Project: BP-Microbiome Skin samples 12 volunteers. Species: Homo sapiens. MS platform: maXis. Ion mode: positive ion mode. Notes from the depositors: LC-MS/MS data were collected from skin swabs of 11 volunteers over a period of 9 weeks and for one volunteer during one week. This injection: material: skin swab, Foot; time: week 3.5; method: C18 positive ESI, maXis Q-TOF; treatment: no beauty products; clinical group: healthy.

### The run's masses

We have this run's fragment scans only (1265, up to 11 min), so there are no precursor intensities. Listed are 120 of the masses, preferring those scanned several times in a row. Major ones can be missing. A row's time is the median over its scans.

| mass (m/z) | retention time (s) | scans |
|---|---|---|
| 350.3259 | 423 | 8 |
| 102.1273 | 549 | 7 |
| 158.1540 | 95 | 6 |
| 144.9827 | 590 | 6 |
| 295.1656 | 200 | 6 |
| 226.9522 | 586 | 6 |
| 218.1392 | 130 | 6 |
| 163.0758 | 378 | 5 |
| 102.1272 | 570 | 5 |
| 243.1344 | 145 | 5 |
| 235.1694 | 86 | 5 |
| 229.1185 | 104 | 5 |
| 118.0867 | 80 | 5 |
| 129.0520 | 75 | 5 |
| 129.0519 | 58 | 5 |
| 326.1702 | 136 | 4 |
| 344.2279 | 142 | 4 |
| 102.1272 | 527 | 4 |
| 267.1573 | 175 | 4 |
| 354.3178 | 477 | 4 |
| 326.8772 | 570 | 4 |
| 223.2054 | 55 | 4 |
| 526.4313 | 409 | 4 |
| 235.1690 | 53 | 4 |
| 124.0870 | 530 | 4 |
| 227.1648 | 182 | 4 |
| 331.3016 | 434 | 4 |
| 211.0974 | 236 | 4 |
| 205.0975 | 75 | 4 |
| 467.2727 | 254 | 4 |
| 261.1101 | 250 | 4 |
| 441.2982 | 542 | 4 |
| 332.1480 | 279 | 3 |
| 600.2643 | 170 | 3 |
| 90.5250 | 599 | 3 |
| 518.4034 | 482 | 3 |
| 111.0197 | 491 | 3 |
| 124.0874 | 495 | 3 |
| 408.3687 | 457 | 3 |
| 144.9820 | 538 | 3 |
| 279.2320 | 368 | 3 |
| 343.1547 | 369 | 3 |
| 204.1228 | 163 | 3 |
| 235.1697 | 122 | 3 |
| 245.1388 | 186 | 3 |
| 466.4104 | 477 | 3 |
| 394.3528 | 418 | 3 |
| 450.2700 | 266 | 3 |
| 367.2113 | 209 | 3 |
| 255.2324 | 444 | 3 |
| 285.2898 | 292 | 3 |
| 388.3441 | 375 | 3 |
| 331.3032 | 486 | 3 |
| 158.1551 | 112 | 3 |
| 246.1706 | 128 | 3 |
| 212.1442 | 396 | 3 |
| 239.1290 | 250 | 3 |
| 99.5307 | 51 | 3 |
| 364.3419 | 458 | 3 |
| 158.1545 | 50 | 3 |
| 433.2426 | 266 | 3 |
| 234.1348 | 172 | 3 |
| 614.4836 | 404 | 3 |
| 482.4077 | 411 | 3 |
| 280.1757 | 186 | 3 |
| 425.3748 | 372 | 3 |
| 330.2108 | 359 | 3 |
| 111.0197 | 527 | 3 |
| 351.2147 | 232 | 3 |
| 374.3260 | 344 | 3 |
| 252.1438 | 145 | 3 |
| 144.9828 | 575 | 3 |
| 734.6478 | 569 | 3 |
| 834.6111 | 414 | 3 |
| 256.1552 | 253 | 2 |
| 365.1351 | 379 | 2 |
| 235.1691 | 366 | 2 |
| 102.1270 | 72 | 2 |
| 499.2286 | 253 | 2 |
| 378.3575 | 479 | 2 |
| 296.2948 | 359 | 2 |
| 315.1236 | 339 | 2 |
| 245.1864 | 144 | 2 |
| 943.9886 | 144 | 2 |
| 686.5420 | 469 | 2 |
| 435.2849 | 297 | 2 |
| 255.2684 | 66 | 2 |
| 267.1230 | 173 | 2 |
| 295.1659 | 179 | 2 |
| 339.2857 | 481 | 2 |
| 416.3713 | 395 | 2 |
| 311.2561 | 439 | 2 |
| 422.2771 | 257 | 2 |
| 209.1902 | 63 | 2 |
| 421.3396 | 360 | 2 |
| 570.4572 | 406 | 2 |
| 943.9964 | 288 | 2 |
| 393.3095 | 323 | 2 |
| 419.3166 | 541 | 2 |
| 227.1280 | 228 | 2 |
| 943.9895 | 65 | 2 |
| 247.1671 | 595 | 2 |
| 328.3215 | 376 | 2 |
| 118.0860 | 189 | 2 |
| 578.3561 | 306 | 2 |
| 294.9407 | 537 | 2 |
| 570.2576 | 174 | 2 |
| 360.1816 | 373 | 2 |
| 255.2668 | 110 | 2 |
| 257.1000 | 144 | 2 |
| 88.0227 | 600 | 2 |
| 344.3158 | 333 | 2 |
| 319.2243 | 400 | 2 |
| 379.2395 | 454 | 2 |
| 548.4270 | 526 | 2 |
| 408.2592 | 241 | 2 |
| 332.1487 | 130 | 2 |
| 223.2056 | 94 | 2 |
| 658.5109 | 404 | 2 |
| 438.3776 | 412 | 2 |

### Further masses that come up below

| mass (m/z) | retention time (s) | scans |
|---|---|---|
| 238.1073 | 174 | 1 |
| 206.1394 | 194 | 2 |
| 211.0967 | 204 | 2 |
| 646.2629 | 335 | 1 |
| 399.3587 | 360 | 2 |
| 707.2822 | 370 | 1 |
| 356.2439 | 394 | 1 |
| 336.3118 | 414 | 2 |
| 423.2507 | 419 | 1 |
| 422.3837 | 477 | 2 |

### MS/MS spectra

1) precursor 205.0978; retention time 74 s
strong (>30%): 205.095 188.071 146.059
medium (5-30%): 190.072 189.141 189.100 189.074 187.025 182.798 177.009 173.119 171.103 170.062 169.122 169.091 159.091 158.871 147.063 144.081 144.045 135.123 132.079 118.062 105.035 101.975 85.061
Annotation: Likely formula C11H12N2O2 ([M+H]+, ion C11H13N2O2+). (p = 0.94).
Peaks:
- 205.095 = C11H13N2O2+ (precursor)
- 188.071 = C11H10NO2+
- 159.091 = C10H11N2+
- 146.059 = C9H8NO+
- 144.081 = C10H10N+
- 144.045 = C9H6NO+
Possible structures for C11H12N2O2 [M+H]+ (probability):
- Tryptophan, NC(Cc1c[nH]c2ccccc12)C(=O)O: 0.32
- something else: 0.68

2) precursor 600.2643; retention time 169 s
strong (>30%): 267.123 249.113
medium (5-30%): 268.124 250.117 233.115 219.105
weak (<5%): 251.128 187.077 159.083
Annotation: [M+NH4]+ of C28H38O13. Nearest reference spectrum Lyoniresinol 9'-glucoside, COc1cc(C2c3c(cc(OC)c(O)c3OC)CC(CO)C2COC2OC(CO)C(O)C(O)C2O)cc(OC)c1O; the fit is partial, so an isomer is as likely. Could also be COc1cc(C2c3cc(OC)c(OC4OC(CO)C(O)C(O)C4O)c(OC)c3CC(CO)C2CO)cc(OC)c1O. Belongs to Lignans, neolignans and related compounds / Lignan glycosides.
Peaks:
- 267.123 = C14H19O5+
- 251.128 = C14H19O4+
- 249.113 = C14H17O4+

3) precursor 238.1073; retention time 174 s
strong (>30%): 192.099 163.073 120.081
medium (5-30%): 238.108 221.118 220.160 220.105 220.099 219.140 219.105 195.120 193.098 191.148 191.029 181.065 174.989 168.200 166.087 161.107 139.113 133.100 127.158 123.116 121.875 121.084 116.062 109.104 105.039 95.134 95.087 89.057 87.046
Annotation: [M+H]+ of C12H15NO4; a weak lead is N-lactoyl-phenylalanine, CC(O)C(=O)NC(Cc1ccccc1)C(=O)O or something close to it. Much of the strong signal is not assigned to this ion.

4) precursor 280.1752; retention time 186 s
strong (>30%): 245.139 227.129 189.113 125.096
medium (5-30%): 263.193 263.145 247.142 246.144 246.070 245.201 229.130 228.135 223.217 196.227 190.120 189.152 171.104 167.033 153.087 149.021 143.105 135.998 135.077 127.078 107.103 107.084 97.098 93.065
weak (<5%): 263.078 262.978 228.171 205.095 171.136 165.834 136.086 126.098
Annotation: Likely formula C12H22O6 ([M+NH4]+, ion C12H26NO6+). (p = 0.95).
Peaks:
- 245.139 = C12H21O5+
- 227.129 = C12H19O4+
- 189.113 = C9H17O4+
- 125.096 = C8H13O+

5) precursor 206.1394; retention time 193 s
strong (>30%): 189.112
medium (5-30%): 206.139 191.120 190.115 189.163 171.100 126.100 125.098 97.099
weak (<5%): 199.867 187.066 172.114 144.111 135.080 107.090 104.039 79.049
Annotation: Likely Azelaic acid, O=C(O)CCCCCCCC(=O)O (C9H16O4, [M+NH4]+). (p = 0.80). Class: Fatty Acyls. This scan alone may not settle the call.
Peaks:
- 206.139 = C9H20NO4+ (precursor)
- 189.112 = C9H17O4+
- 171.100 = C9H15O3+
- 135.080 = C9H11O+
Possible structures for C9H16O4 [M+NH4]+ (probability):
- Azelaic acid, O=C(O)CCCCCCCC(=O)O: 0.80
- something else: 0.20

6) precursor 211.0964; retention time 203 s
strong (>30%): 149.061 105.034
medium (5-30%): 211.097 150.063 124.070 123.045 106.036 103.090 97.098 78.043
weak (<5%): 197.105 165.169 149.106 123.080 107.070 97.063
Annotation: Likely 2-(2-Hydroxyethoxy)ethyl benzoate, O=C(OCCOCCO)c1ccccc1 (C11H14O4, [M+H]+). (p = 0.76). Class: Benzene and substituted derivatives. This scan alone may not settle the call.
Peaks:
- 211.097 = C11H15O4+ (precursor)
- 149.061 = C9H9O2+ (piece *CCOC(=O)c1ccccc1)
- 123.080 = C8H11O+
- 123.045 = C7H7O2+ (piece *OC(=O)c1ccccc1)
- 107.070 = C4H11O3+ (piece *OCCOCCO)
- 105.034 = C7H5O+ benzoyl
Possible structures for C11H14O4 [M+H]+ (probability):
- 2-(2-Hydroxyethoxy)ethyl benzoate, O=C(OCCOCCO)c1ccccc1: 0.76
- something else: 0.24

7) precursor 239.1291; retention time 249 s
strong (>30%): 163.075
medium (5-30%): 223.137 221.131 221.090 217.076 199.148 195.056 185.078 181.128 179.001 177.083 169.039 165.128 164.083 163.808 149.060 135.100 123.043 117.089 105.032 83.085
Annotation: Likely formula C13H18O4 ([M+H]+, ion C13H19O4+). (p = 0.93). Class: Benzene and substituted derivatives. This scan alone may not settle the call.
Peaks:
- 165.128 = C11H17O+
- 163.075 = C10H11O2+
- 149.060 = C9H9O2+
- 135.100 = C6H15O3+
- 123.043 = C7H7O2+
- 105.032 = C7H5O+
- 83.085 = C6H11+
Possible structures for C13H18O4 [M+H]+ (probability):
- 1-(2-hydroxypropoxy)propan-2-yl benzoate, CC(O)COCC(C)OC(=O)c1ccccc1: 0.17
- 1-(1-hydroxypropan-2-yloxy)propan-2-yl benzoate, CC(CO)OCC(C)OC(=O)c1ccccc1: 0.08
- 2-(2-hydroxypropoxy)propyl benzoate, CC(O)COC(C)COC(=O)c1ccccc1: 0.08
- 3-(3-hydroxypropoxy)propyl benzoate, O=C(OCCCOCCCO)c1ccccc1: 0.05
- 2-(1-hydroxypropan-2-yloxy)propyl benzoate, CC(CO)OC(C)COC(=O)c1ccccc1: 0.04
- something else: 0.58

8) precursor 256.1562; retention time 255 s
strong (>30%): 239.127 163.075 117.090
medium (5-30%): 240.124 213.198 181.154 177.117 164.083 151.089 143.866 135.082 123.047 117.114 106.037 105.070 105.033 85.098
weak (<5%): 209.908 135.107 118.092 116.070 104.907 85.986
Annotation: Elutes with scan 7, and the two masses fit one molecule, C13H18O4, as [M+H]+ there and [M+NH4]+ here. The ion is then C13H22NO4+.
Peaks:
- 240.124 = C12H18NO4+
- 239.127 = C13H19O4+
- 163.075 = C10H11O2+
- 135.082 = C9H11O+
- 117.090 = C6H13O2+
- 105.070 = C8H9+
- 105.033 = C7H5O+

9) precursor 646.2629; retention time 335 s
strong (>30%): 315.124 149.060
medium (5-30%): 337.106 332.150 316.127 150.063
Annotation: Likely Diethylene glycol dibenzoate, O=C(OCCOCCOC(=O)c1ccccc1)c1ccccc1 (C18H18O5, [2M+NH4]+). Another ion of the same compound would help confirm this. (p = 0.79).
Peaks:
- 337.106 = C20H17O5+
- 332.150 = C18H22NO5+
- 315.124 = C18H19O5+
- 149.060 = C9H9O2+ (piece *CCOC(=O)c1ccccc1)

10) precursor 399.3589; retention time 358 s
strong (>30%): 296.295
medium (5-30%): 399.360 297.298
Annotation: Likely pendecamaine, CCCCCCCCCCCCCCCC(=O)NCCC[N+](C)(C)CC(=O)[O-] or a close isomer (C23H46N2O3, [M+H]+). (p = 0.80). Class: Carboxylic acids and derivatives.
Peaks:
- 399.360 = C23H47N2O3+ (precursor)
- 296.295 = C19H38NO+

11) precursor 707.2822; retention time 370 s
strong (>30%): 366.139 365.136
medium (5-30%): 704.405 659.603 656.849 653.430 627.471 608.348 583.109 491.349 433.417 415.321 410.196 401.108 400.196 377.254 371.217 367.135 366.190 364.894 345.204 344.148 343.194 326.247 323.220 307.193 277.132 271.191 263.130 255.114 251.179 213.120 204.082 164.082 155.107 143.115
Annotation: Tentatively Di(propylene glycol) dibenzoate, CC(COCC(C)OC(=O)c1ccccc1)OC(=O)c1ccccc1 (C20H22O5, [2M+Na]+). Another ion of the same compound would help confirm this. (p = 0.61).
Peaks:
- 371.217 = C21H32NaO4+
- 343.194 = C14H31O9+
- 271.191 = C15H27O4+
- 263.130 = C15H19O4+
- 155.107 = C9H15O2+

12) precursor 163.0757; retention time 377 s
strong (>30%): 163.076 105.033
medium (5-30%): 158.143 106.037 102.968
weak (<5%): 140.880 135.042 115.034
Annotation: Likely formula C10H10O2 ([M+H]+, ion C10H11O2+). (p = 0.95).
Peaks:
- 163.076 = C10H11O2+ (precursor)
- 105.033 = C7H5O+
Possible structures for C10H10O2 [M+H]+ (probability):
- Benzoylacetone, CC(=O)CC(=O)c1ccccc1: 0.41
- 1-(7-methoxycyclohepta-1,3,4,6-tetraen-1-yl)ethanone, COC1=CC=C=CC=C1C(C)=O: 0.16
- Allyl benzoate, C=CCOC(=O)c1ccccc1: 0.07
- something else: 0.36

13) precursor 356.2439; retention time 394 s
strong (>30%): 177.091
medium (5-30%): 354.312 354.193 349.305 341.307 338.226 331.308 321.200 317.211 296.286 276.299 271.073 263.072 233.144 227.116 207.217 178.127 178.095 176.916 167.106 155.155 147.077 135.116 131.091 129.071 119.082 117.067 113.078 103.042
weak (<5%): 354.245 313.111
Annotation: Tentatively Piperonyl butoxide, CCCCOCCOCCOCc1cc2c(cc1CCC)OCO2 (C19H30O5, [M+NH4]+). (p = 0.56). Class: Benzodioxoles.
Peaks:
- 177.091 = C11H13O2+
- 167.106 = C10H15O2+
- 135.116 = C10H15+
- 129.071 = C10H9+
Possible structures for C19H30O5 [M+NH4]+ (probability):
- Piperonyl butoxide, CCCCOCCOCCOCc1cc2c(cc1CCC)OCO2: 0.56
- CCCCOCCOCCOCc1cc2c(cc1C(C)C)OCO2: 0.07
- something else: 0.37

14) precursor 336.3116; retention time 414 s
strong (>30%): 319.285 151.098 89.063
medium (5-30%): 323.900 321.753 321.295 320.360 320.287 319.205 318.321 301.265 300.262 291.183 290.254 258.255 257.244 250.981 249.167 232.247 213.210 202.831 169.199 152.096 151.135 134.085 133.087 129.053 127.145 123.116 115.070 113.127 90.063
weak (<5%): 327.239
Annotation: [M+NH4]+ of C18H38O4; a weak lead is Triethylene Glycol Monododecyl Ether, CCCCCCCCCCCCOCCOCCOCCO or something close to it. This scan alone may not settle the call. (p = 0.56).
Peaks:
- 319.285 = C18H39O4+
- 151.098 = C6H15O4+
- 123.116 = C9H15+

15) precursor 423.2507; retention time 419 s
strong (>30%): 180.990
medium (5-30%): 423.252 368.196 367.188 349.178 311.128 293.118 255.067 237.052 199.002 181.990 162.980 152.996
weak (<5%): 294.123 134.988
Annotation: Likely dibutyl 2-dibutoxyphosphorylbutanedioate, CCCCOC(=O)CC(C(=O)OCCCC)P(=O)(OCCCC)OCCCC (C20H39O7P, [M+H]+). (p = 0.75).
Peaks:
- 423.252 = C20H40O7P+ (precursor)
- 367.188 = C16H32O7P+
- 349.178 = C16H30O6P+
- 311.128 = C12H24O7P+
- 237.052 = C8H14O6P+
- 180.990 = C4H6O6P+
- 162.980 = C4H4O5P+
- 152.996 = C3H6O5P+
Possible structures for C20H39O7P [M+H]+ (probability):
- dibutyl 2-dibutoxyphosphorylbutanedioate, CCCCOC(=O)CC(C(=O)OCCCC)P(=O)(OCCCC)OCCCC: 0.75
- something else: 0.25

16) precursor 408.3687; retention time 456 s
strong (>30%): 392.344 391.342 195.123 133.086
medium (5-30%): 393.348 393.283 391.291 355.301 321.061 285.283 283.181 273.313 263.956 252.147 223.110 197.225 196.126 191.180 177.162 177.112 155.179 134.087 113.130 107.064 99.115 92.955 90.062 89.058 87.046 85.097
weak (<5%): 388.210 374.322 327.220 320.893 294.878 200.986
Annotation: Likely formula C22H46O5 ([M+NH4]+, ion C22H50NO5+). (p = 0.93).
Peaks:
- 391.342 = C22H47O5+
- 197.225 = C14H29+
- 195.123 = C8H19O5+
- 191.180 = C14H23+
- 177.162 = C13H21+
- 155.179 = C11H23+
Possible structures for C22H46O5 [M+NH4]+ (probability):
- 2-[2-[2-(2-tetradecoxyethoxy)ethoxy]ethoxy]ethanol, CCCCCCCCCCCCCCOCCOCCOCCOCCO: 0.45
- CCCCCCCCCCC(C)CCOCCOCCOCCOCCO (in silico): 0.03
- something else: 0.52

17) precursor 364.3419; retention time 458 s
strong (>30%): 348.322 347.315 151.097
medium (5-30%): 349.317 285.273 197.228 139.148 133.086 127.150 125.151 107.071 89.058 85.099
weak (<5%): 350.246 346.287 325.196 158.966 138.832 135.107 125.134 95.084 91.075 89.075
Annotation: Likely formula C20H42O4 ([M+NH4]+, ion C20H46NO4+). (p = 0.93). Class: Organooxygen compounds.
Peaks:
- 347.315 = C20H43O4+
- 151.097 = C6H15O4+
- 139.148 = C10H19+
- 125.134 = C9H17+
- 107.071 = C4H11O3+
- 91.075 = C4H11O2+
Possible structures for C20H42O4 [M+NH4]+ (probability):
- 2-[2-(2-tetradecoxyethoxy)ethoxy]ethanol, CCCCCCCCCCCCCCOCCOCCOCCO: 0.47
- something else: 0.53

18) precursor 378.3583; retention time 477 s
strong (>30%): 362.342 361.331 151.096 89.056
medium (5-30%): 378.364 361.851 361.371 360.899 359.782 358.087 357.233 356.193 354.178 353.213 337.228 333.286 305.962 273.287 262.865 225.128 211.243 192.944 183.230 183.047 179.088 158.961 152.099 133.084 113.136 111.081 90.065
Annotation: Likely formula C21H44O4 ([M+NH4]+, ion C21H48NO4+). Much of the strong signal is not assigned to this ion.

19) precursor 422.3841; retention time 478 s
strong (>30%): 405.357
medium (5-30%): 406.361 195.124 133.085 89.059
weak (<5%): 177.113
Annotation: [M+NH4]+ of C23H48O5; a weak lead is 2-[2-[2-(2-pentadecoxyethoxy)ethoxy]ethoxy]ethanol, CCCCCCCCCCCCCCCOCCOCCOCCOCCO or something close to it. (p = 0.65). Class: Organooxygen compounds.
Peaks:
- 405.357 = C23H49O5+
- 195.124 = C8H19O5+

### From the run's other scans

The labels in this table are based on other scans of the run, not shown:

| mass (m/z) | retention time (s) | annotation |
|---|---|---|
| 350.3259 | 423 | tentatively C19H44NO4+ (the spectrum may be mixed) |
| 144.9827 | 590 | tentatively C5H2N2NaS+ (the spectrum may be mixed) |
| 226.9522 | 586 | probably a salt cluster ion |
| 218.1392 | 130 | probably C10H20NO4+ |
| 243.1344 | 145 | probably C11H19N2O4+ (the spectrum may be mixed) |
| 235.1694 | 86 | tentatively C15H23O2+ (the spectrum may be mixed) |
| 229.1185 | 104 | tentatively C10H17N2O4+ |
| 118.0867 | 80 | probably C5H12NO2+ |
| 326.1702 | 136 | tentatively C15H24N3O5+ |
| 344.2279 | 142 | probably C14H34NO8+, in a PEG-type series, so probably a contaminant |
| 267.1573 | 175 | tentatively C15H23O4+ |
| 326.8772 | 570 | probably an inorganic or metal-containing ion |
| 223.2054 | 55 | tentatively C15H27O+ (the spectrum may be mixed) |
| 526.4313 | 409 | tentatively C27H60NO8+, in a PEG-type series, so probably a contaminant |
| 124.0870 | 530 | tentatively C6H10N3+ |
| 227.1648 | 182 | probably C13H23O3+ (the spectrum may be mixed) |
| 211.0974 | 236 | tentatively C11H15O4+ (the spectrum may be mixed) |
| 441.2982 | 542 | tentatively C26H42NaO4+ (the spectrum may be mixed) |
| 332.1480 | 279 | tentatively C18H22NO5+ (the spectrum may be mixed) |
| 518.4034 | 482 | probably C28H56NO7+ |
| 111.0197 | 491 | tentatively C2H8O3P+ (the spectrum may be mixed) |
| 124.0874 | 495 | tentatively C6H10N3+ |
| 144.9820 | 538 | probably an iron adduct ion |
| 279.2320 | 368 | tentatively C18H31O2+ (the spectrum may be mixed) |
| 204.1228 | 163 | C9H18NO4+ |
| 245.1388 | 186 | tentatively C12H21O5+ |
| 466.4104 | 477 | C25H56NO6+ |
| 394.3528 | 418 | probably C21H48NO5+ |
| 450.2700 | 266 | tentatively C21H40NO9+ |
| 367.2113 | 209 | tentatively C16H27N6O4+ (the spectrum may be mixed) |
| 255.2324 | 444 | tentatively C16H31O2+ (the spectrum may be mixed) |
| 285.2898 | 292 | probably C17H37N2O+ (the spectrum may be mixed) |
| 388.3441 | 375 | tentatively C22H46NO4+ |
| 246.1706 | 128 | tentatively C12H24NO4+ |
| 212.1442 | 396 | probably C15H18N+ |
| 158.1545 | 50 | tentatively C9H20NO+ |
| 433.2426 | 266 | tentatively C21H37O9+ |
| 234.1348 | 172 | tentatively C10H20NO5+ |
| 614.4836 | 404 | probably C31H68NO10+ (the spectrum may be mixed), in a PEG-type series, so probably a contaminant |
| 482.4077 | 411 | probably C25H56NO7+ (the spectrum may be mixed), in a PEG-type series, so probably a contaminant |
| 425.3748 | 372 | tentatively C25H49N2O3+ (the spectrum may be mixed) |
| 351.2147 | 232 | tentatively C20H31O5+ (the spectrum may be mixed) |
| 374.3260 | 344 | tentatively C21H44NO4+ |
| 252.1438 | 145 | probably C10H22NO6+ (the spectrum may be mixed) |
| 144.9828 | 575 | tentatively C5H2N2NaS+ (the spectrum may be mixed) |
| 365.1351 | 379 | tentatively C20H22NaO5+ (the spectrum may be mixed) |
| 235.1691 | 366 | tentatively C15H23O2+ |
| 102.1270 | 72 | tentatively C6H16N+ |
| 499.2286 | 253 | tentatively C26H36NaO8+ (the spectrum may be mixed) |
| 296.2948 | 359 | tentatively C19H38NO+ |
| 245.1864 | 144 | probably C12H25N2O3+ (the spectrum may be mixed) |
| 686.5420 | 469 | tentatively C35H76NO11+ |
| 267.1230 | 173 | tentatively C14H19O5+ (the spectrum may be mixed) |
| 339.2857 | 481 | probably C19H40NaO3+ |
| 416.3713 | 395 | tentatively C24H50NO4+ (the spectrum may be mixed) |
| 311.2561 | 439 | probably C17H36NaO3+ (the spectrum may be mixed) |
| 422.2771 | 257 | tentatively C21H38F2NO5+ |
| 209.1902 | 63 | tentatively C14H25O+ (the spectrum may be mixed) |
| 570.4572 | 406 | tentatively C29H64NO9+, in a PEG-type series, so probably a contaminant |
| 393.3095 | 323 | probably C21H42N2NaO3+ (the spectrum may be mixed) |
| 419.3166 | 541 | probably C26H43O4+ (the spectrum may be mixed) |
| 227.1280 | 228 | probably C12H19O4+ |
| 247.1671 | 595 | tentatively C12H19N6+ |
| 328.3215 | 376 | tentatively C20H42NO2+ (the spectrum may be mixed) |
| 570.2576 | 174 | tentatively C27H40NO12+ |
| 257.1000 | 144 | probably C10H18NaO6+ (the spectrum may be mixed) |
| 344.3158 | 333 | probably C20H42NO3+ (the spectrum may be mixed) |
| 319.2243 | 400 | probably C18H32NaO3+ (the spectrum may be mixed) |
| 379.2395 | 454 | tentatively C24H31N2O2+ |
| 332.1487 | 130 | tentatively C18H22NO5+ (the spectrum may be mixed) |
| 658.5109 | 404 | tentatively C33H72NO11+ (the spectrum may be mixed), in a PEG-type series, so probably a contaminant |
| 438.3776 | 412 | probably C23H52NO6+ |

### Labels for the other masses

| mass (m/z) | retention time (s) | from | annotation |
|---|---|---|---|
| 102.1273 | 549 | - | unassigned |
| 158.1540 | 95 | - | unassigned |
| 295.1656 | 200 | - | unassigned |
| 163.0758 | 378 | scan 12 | probably C10H10O2 [M+H]+ |
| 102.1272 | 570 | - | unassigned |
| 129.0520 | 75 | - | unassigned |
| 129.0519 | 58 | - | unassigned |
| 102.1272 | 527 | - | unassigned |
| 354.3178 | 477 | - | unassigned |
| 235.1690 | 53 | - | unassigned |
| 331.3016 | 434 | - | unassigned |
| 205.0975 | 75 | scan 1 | probably C11H12N2O2 [M+H]+ |
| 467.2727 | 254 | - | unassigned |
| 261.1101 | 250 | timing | probably [M+Na]+ of the molecule that gives 239.1290 (C13H18O4) |
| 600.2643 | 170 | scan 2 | tentatively Lyoniresinol 9'-glucoside or an isomer, C28H38O13 [M+NH4]+ |
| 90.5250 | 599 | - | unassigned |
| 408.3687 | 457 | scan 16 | probably C22H46O5 [M+NH4]+, in a PEG-type series, so probably a contaminant |
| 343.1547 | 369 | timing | probably [M+H]+ of the molecule that gives 707.2822 (tentatively Di(propylene glycol) dibenzoate), usually a lab contaminant |
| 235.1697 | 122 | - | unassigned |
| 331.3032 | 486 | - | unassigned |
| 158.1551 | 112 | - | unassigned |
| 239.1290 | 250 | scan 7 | probably C13H18O4 [M+H]+ |
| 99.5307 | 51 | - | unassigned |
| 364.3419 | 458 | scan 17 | probably C20H42O4 [M+NH4]+, in a PEG-type series, so probably a contaminant |
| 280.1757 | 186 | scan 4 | probably C12H22O6 [M+NH4]+ |
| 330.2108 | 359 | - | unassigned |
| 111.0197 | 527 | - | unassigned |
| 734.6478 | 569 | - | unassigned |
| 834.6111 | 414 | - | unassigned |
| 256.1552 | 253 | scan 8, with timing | probably [M+NH4]+ of the molecule that gives 239.1290 (C13H18O4) |
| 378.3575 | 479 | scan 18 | probably C21H44O4 [M+NH4]+ (the spectrum may be mixed) |
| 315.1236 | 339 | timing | probably [M+H]+ of the molecule that gives 646.2629 (likely Diethylene glycol dibenzoate), usually a lab contaminant |
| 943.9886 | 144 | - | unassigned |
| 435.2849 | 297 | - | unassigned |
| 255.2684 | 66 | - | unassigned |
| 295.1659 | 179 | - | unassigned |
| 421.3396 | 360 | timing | probably [M+Na]+ of the molecule that gives 399.3587 (likely pendecamaine or an isomer), usually a lab contaminant |
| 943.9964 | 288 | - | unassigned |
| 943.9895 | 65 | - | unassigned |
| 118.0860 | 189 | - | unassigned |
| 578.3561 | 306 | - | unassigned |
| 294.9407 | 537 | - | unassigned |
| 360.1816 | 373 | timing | probably [M+NH4]+ of the molecule that gives 707.2822 (tentatively Di(propylene glycol) dibenzoate), usually a lab contaminant |
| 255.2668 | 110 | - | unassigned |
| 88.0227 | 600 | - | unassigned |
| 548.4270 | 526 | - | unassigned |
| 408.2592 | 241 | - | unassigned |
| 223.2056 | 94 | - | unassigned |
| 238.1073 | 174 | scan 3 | tentatively N-lactoyl-phenylalanine or an isomer, C12H15NO4 [M+H]+ (the spectrum may be mixed) |
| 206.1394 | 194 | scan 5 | likely Azelaic acid, C9H16O4 [M+NH4]+ |
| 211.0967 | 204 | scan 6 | likely 2-(2-Hydroxyethoxy)ethyl benzoate, C11H14O4 [M+H]+, usually a lab contaminant |
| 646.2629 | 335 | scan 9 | likely Diethylene glycol dibenzoate, C18H18O5 [2M+NH4]+, usually a lab contaminant |
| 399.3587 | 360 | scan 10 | likely pendecamaine or an isomer, C23H46N2O3 [M+H]+, usually a lab contaminant |
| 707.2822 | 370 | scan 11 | tentatively Di(propylene glycol) dibenzoate, C20H22O5 [2M+Na]+, usually a lab contaminant |
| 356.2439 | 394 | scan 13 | tentatively Piperonyl butoxide, C19H30O5 [M+NH4]+ |
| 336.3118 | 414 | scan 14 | tentatively Triethylene Glycol Monododecyl Ether or an isomer, C18H38O4 [M+NH4]+, usually a lab contaminant |
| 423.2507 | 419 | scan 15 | likely dibutyl 2-dibutoxyphosphorylbutanedioate, C20H39O7P [M+H]+, usually a lab contaminant |
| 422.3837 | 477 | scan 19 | tentatively 2-[2-[2-(2-pentadecoxyethoxy)ethoxy]ethoxy]ethanol or an isomer, C23H48O5 [M+NH4]+, usually a lab contaminant |

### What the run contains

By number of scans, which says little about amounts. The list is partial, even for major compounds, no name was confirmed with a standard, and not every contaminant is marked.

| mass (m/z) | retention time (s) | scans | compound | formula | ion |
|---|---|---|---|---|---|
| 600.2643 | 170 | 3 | tentatively Lyoniresinol 9'-glucoside or an isomer | C28H38O13 | [M+NH4]+ |
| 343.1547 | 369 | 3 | tentatively Di(propylene glycol) dibenzoate, usually a lab contaminant | C20H22O5 | probably [M+H]+ |
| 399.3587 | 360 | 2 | likely pendecamaine or an isomer, usually a lab contaminant | C23H46N2O3 | [M+H]+ |
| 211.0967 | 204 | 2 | likely 2-(2-Hydroxyethoxy)ethyl benzoate, usually a lab contaminant | C11H14O4 | [M+H]+ |
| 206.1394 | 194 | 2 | likely Azelaic acid | C9H16O4 | [M+NH4]+ |
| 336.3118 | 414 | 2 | tentatively Triethylene Glycol Monododecyl Ether or an isomer, usually a lab contaminant | C18H38O4 | [M+NH4]+ |
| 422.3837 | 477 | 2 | tentatively 2-[2-[2-(2-pentadecoxyethoxy)ethoxy]ethoxy]ethanol or an isomer, usually a lab contaminant | C23H48O5 | [M+NH4]+ |
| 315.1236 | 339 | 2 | likely Diethylene glycol dibenzoate, usually a lab contaminant | C18H18O5 | probably [M+H]+ |
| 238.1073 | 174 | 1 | tentatively N-lactoyl-phenylalanine or an isomer (the spectrum may be mixed) | C12H15NO4 | [M+H]+ |
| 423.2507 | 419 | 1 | likely dibutyl 2-dibutoxyphosphorylbutanedioate, usually a lab contaminant | C20H39O7P | [M+H]+ |
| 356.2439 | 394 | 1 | tentatively Piperonyl butoxide | C19H30O5 | [M+NH4]+ |